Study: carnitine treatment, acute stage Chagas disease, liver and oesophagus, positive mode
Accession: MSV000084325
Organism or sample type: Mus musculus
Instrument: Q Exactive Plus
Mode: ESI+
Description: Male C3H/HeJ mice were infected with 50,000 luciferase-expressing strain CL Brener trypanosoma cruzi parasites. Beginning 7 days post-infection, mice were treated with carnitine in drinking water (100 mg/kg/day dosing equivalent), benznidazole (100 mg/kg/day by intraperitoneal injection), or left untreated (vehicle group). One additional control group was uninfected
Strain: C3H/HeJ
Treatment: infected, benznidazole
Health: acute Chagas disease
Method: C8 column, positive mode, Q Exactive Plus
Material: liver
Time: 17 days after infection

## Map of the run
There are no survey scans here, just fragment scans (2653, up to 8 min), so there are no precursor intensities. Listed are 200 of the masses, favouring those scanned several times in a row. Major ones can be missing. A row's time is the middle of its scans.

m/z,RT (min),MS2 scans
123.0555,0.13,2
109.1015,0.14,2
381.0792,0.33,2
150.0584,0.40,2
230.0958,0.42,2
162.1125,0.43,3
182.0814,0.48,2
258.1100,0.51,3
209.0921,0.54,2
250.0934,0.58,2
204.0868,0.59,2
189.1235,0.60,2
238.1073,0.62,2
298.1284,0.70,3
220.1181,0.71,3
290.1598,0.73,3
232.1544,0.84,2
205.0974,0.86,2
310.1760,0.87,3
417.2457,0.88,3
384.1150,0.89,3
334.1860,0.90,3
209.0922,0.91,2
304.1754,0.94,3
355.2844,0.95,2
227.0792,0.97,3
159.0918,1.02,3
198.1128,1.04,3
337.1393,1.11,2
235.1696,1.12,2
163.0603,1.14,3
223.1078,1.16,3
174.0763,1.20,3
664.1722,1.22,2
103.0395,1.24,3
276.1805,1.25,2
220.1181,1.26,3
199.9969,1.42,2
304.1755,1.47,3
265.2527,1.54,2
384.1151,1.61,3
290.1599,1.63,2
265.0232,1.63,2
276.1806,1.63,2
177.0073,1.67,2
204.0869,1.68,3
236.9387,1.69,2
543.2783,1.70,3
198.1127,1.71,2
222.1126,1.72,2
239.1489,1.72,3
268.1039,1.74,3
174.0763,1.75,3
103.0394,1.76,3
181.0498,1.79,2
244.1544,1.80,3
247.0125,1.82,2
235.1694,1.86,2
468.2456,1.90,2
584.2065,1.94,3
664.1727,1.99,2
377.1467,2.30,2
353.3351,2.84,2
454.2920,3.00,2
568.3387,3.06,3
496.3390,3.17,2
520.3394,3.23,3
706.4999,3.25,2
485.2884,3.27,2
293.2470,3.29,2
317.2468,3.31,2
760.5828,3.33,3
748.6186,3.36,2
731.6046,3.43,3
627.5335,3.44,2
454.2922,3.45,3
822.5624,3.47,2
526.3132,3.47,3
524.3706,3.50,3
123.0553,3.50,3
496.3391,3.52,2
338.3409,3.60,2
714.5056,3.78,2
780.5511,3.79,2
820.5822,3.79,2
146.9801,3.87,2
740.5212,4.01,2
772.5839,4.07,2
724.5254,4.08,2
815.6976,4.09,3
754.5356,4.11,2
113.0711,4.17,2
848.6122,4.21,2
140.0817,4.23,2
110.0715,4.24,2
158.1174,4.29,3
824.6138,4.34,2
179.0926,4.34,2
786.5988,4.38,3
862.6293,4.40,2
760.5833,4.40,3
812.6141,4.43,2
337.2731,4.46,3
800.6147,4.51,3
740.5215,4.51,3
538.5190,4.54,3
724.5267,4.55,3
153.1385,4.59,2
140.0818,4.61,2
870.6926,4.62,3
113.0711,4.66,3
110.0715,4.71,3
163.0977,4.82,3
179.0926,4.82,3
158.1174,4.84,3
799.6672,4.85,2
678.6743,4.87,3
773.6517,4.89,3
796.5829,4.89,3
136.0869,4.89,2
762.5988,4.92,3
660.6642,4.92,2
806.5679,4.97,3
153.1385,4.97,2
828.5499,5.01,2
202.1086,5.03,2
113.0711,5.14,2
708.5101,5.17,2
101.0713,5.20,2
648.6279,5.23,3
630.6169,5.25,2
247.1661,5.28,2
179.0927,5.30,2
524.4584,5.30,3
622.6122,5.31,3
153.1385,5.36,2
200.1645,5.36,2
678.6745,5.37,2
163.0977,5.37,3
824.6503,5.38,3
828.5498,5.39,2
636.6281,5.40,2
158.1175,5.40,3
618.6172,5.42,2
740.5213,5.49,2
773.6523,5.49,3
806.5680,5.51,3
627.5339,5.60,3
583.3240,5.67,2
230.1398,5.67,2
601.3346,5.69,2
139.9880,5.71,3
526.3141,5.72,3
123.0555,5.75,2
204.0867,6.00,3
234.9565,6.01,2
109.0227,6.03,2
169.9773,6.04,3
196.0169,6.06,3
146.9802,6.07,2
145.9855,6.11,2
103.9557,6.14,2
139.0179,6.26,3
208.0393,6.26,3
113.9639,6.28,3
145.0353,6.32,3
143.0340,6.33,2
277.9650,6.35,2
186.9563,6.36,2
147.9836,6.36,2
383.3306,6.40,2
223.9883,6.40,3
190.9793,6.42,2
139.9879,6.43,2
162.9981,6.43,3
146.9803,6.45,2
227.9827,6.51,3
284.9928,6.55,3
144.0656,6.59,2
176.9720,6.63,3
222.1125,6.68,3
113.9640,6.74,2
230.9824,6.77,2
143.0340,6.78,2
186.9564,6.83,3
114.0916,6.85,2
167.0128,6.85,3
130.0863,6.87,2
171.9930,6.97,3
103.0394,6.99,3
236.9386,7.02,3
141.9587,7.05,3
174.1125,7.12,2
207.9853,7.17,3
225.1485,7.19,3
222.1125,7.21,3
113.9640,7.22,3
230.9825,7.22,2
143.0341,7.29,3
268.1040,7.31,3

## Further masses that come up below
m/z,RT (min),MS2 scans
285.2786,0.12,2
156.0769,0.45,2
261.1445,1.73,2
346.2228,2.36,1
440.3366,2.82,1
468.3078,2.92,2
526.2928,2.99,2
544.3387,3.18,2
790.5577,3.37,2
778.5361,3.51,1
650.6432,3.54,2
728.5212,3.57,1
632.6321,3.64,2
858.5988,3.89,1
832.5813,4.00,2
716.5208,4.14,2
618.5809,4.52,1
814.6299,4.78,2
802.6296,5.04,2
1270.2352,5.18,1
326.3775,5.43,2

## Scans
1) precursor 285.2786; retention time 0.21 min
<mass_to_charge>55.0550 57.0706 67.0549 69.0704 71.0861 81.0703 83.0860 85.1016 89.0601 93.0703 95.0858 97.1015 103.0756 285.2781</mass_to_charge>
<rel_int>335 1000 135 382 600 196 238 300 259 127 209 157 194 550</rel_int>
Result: Tentatively stearic acid, CCCCCCCCCCCCCCCCCC(=O)O or a related isomer (C18H36O2, [M+H]+). Confidence 0.51.

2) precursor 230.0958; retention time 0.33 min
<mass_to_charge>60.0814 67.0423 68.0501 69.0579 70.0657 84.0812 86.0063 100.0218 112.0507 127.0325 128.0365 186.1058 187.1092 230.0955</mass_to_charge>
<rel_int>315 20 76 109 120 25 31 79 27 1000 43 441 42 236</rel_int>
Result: Ergothioneine, C9H15N3O2S, [M+H]+, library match (level 2). SMILES C[N+](C)(C)C(Cc1c[nH]c(=S)[nH]1)C(=O)[O-]. Belongs to Organic acids and derivatives > Carboxylic acids and derivatives.

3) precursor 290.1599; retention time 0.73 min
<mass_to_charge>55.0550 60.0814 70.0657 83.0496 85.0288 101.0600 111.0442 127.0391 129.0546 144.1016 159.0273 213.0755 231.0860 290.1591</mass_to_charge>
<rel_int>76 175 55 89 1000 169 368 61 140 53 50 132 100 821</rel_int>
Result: Lipid CAR 6:1;O2 (C13H23NO6, [M+H]+), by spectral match. The places of the oxygens and of any double bond are not determined. Compound class: acylcarnitine.

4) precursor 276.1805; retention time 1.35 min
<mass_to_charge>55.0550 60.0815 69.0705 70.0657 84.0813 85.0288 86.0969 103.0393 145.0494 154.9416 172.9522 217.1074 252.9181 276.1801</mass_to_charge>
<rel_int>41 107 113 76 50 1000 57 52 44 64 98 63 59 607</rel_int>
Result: Fragments: 85.0288 C4H5O2+, 69.0705 C5H9+. Lipid: CAR 6:0;O (C13H25NO5, [M+H]+).

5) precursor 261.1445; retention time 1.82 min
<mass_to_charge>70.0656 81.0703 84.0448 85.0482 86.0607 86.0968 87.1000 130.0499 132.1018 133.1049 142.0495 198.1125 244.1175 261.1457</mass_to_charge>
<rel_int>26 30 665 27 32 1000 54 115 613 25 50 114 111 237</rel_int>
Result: The precursor loses C5H7NO3 (pyroglutamic acid) to 132.1018. Characteristic ions: 86.0968 leucine/isoleucine immonium. Level 2: gamma-Glutamylleucine | C11H20N2O5 | [M+H]+ | CC(C)CC(NC(=O)CCC(N)C(=O)O)C(=O)O Stereochemistry is not determined.

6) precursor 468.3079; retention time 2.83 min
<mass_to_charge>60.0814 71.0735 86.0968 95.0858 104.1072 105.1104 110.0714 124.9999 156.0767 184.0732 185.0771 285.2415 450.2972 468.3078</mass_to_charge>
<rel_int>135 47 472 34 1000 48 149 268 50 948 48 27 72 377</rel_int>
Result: lysophosphatidylcholine; LPC 14:0; C22H46NO7P; [M+H]+.

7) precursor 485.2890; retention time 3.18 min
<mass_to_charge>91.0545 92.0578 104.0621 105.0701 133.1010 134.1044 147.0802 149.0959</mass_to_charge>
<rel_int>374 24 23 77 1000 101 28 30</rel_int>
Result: Level 3: C29H40O6 | [M+H]+ | CCCc1ccc(C2OC(C(O)CO)C3OC(c4ccc(CCC)cc4)OC(CCC)C3O2)cc1 or isomer

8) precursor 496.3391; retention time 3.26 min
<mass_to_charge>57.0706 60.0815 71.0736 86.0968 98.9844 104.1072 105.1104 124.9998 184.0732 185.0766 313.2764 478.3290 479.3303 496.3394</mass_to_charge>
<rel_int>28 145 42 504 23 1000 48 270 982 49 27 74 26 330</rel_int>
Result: Fragments: 478.3290 C24H49NO6P+, 184.0732 C5H15NO4P+, 124.9998 C2H6O4P+, 104.1072 C5H14NO+, 86.0968 C5H12N+, 60.0815 C3H10N+. Fragments are those of a lysophosphatidylcholine. Mass fits LPC 16:0, C24H50NO7P, as [M+H]+.

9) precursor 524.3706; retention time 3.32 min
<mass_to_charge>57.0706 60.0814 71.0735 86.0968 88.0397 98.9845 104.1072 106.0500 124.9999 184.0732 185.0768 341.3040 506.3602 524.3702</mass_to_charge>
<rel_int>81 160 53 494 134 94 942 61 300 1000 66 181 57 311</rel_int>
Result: lysophosphatidylcholine; LPC 18:0; C26H54NO7P; [M+H]+. The spectrum gives chain length, not branching or attachment site.

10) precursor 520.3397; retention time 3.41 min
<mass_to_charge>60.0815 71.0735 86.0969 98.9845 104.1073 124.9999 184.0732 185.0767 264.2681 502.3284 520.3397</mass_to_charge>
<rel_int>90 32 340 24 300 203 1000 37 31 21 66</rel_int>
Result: [M+H]+ of LPC 18:2, C26H50NO7P (rule-based lipid annotation).

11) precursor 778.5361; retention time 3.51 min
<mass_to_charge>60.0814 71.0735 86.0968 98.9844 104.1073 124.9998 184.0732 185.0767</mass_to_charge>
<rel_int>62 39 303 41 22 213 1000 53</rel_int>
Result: Assigned product ions: 184.0732 C5H15NO4P+, 124.9998 C2H6O4P+, 86.0968 C5H12N+, 60.0814 C3H10N+. phosphatidylcholine; PC 36:6; C44H76NO8P; [M+H]+. Sum composition; the individual chains are not resolved.

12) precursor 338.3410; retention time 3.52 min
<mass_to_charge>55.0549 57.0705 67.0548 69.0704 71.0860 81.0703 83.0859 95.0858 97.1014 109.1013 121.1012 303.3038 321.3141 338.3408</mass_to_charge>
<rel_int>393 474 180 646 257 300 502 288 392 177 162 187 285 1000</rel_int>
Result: [M+H]+ of FA 22:1 amide, C22H43NO; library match, given at the level the spectrum supports. Belongs to fatty acid amide.

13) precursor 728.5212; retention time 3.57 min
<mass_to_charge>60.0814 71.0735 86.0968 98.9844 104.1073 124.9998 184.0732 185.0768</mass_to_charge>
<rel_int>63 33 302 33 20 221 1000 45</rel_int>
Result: Assigned ions: 184.0732 C5H15NO4P+, 124.9998 C2H6O4P+, 86.0968 C5H12N+. Lipid: PC 32:3 (C40H74NO8P, [M+H]+). Only the total of carbons and double bonds is known.

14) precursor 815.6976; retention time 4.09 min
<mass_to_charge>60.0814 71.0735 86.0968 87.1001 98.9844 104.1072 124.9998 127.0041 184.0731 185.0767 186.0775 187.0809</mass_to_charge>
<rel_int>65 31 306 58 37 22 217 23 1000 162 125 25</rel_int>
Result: Peaks explained: 184.0731 C5H15NO4P+, 124.9998 C2H6O4P+, 86.0968 C5H12N+, 60.0814 C3H10N+. Lipid: SM 42:1;O2 (C47H95N2O6P, [M+H]+).

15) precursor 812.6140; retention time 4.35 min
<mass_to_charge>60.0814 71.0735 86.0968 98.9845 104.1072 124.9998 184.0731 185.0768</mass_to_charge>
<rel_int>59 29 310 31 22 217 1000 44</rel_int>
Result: PC 38:3, C46H86NO8P, [M+H]+; phosphatidylcholine by its class-specific fragments.

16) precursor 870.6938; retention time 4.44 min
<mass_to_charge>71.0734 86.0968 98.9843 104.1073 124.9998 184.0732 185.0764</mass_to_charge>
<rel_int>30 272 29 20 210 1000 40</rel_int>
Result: Level 3: PC 42:2 | C50H96NO8P | [M+H]+.

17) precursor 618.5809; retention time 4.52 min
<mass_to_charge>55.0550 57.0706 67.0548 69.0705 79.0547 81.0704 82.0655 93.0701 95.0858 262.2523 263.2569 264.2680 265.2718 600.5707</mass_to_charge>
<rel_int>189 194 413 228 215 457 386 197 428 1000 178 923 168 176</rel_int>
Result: Level 3: Cer 40:3;O2 | C40H75NO3 | [M+H]+.

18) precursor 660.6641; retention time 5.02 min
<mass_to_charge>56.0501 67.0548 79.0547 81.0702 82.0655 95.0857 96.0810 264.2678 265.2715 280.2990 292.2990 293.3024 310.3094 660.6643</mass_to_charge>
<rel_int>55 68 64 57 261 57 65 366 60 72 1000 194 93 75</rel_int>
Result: ceramide; Cer 44:1;O2; C44H87NO3; [M+H-H2O]+.

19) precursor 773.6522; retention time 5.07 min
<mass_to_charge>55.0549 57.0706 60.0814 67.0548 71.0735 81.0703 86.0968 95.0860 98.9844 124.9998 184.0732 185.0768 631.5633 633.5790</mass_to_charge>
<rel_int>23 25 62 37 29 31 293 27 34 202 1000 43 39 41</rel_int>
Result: Peaks explained: 184.0732 C5H15NO4P+, 86.0968 C5H12N+. Lipid: SM 39:1;O2 (C44H89N2O6P, [M+H]+).

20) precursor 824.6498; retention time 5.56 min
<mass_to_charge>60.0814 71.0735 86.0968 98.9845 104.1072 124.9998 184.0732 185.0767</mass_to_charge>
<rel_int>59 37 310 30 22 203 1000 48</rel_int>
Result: Lipid: PC O-40:4 (C48H90NO7P, [M+H]+).

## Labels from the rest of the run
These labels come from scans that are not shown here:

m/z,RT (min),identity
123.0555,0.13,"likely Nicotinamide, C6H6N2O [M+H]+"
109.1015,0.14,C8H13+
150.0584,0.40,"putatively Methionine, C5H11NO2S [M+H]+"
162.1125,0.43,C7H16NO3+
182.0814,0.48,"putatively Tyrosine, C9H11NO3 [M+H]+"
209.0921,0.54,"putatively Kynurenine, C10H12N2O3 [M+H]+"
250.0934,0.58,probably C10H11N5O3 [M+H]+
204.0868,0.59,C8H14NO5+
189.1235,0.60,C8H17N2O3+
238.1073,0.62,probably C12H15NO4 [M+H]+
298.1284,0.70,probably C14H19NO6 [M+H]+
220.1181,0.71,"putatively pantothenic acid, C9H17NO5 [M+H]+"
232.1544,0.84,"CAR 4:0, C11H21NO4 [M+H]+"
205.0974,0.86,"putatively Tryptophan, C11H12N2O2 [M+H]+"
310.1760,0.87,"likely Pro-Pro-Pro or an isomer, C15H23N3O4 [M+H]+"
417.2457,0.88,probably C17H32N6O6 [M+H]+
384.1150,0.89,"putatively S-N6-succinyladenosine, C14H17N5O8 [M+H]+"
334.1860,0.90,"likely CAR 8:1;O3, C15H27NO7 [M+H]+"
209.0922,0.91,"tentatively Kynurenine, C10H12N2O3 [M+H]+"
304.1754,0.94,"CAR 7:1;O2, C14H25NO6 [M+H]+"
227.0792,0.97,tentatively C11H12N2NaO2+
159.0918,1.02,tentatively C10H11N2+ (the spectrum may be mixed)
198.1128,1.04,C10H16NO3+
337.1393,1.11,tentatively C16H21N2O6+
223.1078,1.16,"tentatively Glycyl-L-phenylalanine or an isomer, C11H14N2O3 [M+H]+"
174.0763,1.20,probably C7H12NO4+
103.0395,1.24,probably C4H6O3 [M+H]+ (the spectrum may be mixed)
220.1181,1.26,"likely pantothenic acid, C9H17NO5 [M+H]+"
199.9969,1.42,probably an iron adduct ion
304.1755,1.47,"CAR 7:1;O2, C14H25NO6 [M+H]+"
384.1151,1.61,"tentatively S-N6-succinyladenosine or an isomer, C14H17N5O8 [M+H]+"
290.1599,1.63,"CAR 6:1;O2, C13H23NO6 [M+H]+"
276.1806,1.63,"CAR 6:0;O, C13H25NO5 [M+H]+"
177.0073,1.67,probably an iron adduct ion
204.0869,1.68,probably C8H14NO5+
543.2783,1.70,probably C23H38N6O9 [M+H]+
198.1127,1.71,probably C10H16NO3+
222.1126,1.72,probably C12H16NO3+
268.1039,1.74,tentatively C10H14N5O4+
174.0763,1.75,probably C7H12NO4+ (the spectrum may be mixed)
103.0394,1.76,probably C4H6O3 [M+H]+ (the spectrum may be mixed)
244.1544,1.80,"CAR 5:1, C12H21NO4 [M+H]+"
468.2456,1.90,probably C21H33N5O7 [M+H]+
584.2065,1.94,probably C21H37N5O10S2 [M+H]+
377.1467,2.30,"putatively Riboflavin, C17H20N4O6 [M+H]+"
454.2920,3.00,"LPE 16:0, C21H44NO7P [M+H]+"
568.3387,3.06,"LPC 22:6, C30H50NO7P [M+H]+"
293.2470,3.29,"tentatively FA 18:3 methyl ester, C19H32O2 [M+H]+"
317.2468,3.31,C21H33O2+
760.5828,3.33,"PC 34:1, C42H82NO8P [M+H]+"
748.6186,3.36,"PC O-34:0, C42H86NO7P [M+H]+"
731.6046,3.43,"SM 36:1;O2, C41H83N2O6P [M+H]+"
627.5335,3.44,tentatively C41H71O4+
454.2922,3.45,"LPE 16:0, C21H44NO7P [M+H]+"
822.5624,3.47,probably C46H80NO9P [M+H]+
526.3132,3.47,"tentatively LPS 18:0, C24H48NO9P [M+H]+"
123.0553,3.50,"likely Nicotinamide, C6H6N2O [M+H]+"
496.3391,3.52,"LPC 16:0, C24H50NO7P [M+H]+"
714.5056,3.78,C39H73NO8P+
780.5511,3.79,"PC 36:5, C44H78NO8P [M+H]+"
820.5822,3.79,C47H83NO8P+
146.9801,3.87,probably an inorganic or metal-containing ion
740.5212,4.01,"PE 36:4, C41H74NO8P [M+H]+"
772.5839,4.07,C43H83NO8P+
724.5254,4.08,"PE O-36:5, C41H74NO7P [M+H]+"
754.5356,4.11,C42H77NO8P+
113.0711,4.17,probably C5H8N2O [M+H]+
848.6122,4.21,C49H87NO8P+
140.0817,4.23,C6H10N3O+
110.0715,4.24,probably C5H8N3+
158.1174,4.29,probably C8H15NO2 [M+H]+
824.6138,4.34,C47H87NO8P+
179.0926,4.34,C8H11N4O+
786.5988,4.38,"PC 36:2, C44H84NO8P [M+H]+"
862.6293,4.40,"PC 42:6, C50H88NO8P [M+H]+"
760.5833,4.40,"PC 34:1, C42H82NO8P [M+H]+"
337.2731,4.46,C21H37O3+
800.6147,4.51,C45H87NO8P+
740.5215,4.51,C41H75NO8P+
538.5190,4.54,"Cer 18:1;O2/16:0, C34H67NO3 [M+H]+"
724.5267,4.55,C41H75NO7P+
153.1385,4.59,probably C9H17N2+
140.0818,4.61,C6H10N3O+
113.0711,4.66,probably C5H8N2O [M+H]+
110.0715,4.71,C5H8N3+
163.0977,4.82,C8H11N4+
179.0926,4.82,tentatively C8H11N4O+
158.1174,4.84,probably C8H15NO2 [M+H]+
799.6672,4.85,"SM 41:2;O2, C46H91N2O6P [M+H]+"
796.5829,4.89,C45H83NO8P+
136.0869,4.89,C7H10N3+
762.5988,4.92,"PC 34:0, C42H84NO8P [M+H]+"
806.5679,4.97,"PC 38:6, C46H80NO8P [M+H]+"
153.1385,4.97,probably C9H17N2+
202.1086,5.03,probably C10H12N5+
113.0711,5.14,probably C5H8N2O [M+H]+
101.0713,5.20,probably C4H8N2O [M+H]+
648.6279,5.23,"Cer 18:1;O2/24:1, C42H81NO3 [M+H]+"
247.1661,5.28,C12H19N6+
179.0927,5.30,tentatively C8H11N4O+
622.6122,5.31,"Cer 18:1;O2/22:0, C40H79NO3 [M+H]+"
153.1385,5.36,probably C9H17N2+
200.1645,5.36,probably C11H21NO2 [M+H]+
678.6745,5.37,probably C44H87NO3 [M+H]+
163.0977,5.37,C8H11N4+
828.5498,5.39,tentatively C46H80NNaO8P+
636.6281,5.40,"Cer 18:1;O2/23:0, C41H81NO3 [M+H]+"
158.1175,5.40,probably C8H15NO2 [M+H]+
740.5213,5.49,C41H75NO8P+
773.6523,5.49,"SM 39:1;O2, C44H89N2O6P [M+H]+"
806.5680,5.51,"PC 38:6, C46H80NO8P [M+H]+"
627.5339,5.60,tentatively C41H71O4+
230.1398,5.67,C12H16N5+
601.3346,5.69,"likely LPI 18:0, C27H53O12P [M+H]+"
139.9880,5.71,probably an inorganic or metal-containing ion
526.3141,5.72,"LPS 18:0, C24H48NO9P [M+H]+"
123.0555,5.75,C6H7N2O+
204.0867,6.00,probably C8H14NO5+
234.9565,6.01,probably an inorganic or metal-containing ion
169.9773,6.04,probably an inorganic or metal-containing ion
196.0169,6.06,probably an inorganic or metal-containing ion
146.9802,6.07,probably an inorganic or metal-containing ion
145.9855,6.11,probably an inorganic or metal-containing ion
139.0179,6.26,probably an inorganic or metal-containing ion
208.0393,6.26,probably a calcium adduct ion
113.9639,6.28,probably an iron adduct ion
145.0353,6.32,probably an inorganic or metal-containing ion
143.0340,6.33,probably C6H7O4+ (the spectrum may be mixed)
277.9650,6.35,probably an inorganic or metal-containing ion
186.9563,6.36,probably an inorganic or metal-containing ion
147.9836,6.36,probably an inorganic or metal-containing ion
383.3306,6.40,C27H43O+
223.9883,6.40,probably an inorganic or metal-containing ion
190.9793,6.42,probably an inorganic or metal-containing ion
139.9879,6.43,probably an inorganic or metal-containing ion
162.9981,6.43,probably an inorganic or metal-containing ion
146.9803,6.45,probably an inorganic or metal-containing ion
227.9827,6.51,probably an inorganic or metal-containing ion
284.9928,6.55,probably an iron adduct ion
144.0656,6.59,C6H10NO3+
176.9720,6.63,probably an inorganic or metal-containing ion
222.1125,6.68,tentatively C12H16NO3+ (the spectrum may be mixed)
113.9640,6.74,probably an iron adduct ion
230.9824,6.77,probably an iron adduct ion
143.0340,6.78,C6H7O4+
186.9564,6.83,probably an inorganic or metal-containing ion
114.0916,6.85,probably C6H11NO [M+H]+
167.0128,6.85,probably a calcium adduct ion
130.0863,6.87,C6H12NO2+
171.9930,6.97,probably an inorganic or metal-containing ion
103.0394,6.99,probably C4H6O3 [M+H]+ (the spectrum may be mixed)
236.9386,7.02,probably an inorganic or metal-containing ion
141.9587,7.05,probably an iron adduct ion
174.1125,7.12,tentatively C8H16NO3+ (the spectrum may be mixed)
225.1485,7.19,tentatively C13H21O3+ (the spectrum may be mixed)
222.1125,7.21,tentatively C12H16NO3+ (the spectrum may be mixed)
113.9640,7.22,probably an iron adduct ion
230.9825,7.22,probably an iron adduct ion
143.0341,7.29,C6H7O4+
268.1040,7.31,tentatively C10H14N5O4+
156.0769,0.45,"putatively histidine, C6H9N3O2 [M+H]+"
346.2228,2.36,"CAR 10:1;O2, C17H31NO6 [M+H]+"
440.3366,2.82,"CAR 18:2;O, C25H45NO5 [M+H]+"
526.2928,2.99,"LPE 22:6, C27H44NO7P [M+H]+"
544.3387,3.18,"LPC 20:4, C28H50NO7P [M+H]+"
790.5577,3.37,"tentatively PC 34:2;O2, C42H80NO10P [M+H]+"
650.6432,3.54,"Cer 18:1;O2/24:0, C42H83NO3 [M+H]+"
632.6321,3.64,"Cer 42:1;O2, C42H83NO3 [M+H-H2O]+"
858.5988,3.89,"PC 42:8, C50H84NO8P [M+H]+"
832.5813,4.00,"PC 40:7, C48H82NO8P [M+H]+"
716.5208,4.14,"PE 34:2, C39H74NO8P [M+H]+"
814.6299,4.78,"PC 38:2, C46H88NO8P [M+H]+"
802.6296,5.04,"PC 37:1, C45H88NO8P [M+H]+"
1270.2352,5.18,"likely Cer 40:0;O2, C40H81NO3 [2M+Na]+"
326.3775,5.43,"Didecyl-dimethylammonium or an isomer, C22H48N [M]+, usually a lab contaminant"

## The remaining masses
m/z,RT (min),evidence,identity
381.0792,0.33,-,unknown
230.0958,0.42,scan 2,"putatively Ergothioneine, C9H15N3O2S [M+H]+"
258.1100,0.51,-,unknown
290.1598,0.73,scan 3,"putatively CAR 6:1;O2, C13H23NO6 [M+H]+"
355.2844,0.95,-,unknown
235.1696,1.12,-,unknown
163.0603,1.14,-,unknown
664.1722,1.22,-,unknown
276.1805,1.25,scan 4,"CAR 6:0;O, C13H25NO5 [M+H]+"
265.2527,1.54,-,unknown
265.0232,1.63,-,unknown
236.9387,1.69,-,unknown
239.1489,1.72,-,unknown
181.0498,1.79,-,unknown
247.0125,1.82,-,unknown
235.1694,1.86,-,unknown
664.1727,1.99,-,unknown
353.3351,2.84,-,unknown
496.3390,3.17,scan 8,"LPC 16:0, C24H50NO7P [M+H]+"
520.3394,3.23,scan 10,"LPC 18:2, C26H50NO7P [M+H]+"
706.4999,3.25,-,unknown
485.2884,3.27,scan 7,"tentatively CCCc1ccc(C2OC(C(O)CO)C3OC(c4ccc(CCC)cc4)OC(CCC)C3O2)cc1 or an isomer, C29H40O6 [M+H]+"
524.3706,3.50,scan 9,"LPC 18:0, C26H54NO7P [M+H]+"
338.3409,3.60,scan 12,"putatively FA 22:1 amide, C22H43NO [M+H]+, usually a lab contaminant"
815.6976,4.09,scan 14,"SM 42:1;O2, C47H95N2O6P [M+H]+"
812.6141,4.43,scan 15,"PC 38:3, C46H86NO8P [M+H]+"
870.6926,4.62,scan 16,"PC 42:2, C50H96NO8P [M+H]+"
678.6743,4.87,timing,probably [M+H]+ of the molecule that gives 660.6642 (Cer 44:1;O2)
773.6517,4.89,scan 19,"SM 39:1;O2, C44H89N2O6P [M+H]+"
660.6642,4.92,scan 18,"Cer 44:1;O2, C44H87NO3 [M+H-H2O]+"
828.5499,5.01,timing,probably [M+Na]+ of the molecule that gives 806.5679 (PC 38:6)
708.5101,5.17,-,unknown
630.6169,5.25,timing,probably [M+H-H2O]+ of the molecule that gives 648.6279 (Cer 18:1;O2/24:1)
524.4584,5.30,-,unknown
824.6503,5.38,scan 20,"PC O-40:4, C48H90NO7P [M+H]+"
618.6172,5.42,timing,probably [M+H-H2O]+ of the molecule that gives 636.6281 (Cer 18:1;O2/23:0)
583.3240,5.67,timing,probably [M+H-H2O]+ of the molecule that gives 601.3346 (likely LPI 18:0)
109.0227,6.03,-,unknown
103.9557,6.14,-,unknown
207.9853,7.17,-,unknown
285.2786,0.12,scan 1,"tentatively stearic acid or an isomer, C18H36O2 [M+H]+"
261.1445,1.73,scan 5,"putatively gamma-Glutamylleucine or an isomer, C11H20N2O5 [M+H]+"
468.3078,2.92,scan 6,"LPC 14:0, C22H46NO7P [M+H]+"
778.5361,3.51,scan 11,"PC 36:6, C44H76NO8P [M+H]+"
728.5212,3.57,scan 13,"PC 32:3, C40H74NO8P [M+H]+"
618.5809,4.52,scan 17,"Cer 40:3;O2, C40H75NO3 [M+H]+"

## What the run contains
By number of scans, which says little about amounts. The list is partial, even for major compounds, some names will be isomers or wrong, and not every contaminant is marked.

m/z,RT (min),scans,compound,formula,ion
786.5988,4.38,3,PC 36:2,C44H84NO8P,[M+H]+
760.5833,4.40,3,PC 34:1,C42H82NO8P,[M+H]+
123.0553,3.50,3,likely Nicotinamide,C6H6N2O,[M+H]+
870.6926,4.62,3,PC 42:2,C50H96NO8P,[M+H]+
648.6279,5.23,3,Cer 18:1;O2/24:1,C42H81NO3,[M+H]+
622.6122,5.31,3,Cer 18:1;O2/22:0,C40H79NO3,[M+H]+
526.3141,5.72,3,LPS 18:0,C24H48NO9P,[M+H]+
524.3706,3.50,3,LPC 18:0,C26H54NO7P,[M+H]+
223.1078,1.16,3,tentatively Glycyl-L-phenylalanine or an isomer,C11H14N2O3,[M+H]+
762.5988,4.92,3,PC 34:0,C42H84NO8P,[M+H]+
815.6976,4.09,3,SM 42:1;O2,C47H95N2O6P,[M+H]+
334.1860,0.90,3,likely CAR 8:1;O3,C15H27NO7,[M+H]+
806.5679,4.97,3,PC 38:6,C46H80NO8P,[M+H]+
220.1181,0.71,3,putatively pantothenic acid,C9H17NO5,[M+H]+
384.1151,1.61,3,tentatively S-N6-succinyladenosine or an isomer,C14H17N5O8,[M+H]+
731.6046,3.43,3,SM 36:1;O2,C41H83N2O6P,[M+H]+
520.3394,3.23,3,LPC 18:2,C26H50NO7P,[M+H]+
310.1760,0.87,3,likely Pro-Pro-Pro or an isomer,C15H23N3O4,[M+H]+
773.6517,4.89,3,SM 39:1;O2,C44H89N2O6P,[M+H]+
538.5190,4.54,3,Cer 18:1;O2/16:0,C34H67NO3,[M+H]+
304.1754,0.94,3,CAR 7:1;O2,C14H25NO6,[M+H]+
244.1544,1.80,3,CAR 5:1,C12H21NO4,[M+H]+
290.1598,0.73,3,putatively CAR 6:1;O2,C13H23NO6,[M+H]+
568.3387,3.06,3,LPC 22:6,C30H50NO7P,[M+H]+
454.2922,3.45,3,LPE 16:0,C21H44NO7P,[M+H]+
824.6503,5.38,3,PC O-40:4,C48H90NO7P,[M+H]+
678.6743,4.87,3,Cer 44:1;O2,C44H87NO3,probably [M+H]+
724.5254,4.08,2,PE O-36:5,C41H74NO7P,[M+H]+
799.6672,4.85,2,SM 41:2;O2,C46H91N2O6P,[M+H]+
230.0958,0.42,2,putatively Ergothioneine,C9H15N3O2S,[M+H]+
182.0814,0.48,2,putatively Tyrosine,C9H11NO3,[M+H]+
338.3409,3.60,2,"putatively FA 22:1 amide, usually a lab contaminant",C22H43NO,[M+H]+
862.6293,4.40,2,PC 42:6,C50H88NO8P,[M+H]+
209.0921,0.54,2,putatively Kynurenine,C10H12N2O3,[M+H]+
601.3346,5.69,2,likely LPI 18:0,C27H53O12P,[M+H]+
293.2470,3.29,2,tentatively FA 18:3 methyl ester,C19H32O2,[M+H]+
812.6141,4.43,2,PC 38:3,C46H86NO8P,[M+H]+
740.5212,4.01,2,PE 36:4,C41H74NO8P,[M+H]+
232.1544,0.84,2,CAR 4:0,C11H21NO4,[M+H]+
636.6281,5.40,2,Cer 18:1;O2/23:0,C41H81NO3,[M+H]+
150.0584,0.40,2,putatively Methionine,C5H11NO2S,[M+H]+
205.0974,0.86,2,putatively Tryptophan,C11H12N2O2,[M+H]+
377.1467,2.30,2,putatively Riboflavin,C17H20N4O6,[M+H]+
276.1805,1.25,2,CAR 6:0;O,C13H25NO5,[M+H]+
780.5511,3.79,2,PC 36:5,C44H78NO8P,[M+H]+
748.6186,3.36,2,PC O-34:0,C42H86NO7P,[M+H]+
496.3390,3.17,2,LPC 16:0,C24H50NO7P,[M+H]+
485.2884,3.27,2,tentatively CCCc1ccc(C2OC(C(O)CO)C3OC(c4ccc(CCC)cc4)OC(CCC)C3O2)cc1 or an isomer,C29H40O6,[M+H]+
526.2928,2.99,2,LPE 22:6,C27H44NO7P,[M+H]+
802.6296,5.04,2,PC 37:1,C45H88NO8P,[M+H]+
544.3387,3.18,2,LPC 20:4,C28H50NO7P,[M+H]+
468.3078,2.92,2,LPC 14:0,C22H46NO7P,[M+H]+
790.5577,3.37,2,tentatively PC 34:2;O2,C42H80NO10P,[M+H]+
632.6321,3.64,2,Cer 42:1;O2,C42H83NO3,[M+H-H2O]+
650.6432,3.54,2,Cer 18:1;O2/24:0,C42H83NO3,[M+H]+
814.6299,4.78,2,PC 38:2,C46H88NO8P,[M+H]+
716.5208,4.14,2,PE 34:2,C39H74NO8P,[M+H]+
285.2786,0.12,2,tentatively stearic acid or an isomer,C18H36O2,[M+H]+
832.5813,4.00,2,PC 40:7,C48H82NO8P,[M+H]+
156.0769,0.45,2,putatively histidine,C6H9N3O2,[M+H]+
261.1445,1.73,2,putatively gamma-Glutamylleucine or an isomer,C11H20N2O5,[M+H]+
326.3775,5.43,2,"Didecyl-dimethylammonium or an isomer, usually a lab contaminant",C22H48N,[M]+
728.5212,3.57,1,PC 32:3,C40H74NO8P,[M+H]+
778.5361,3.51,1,PC 36:6,C44H76NO8P,[M+H]+
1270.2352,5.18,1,likely Cer 40:0;O2,C40H81NO3,[2M+Na]+
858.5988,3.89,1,PC 42:8,C50H84NO8P,[M+H]+
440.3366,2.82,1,CAR 18:2;O,C25H45NO5,[M+H]+
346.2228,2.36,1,CAR 10:1;O2,C17H31NO6,[M+H]+
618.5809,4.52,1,Cer 40:3;O2,C40H75NO3,[M+H]+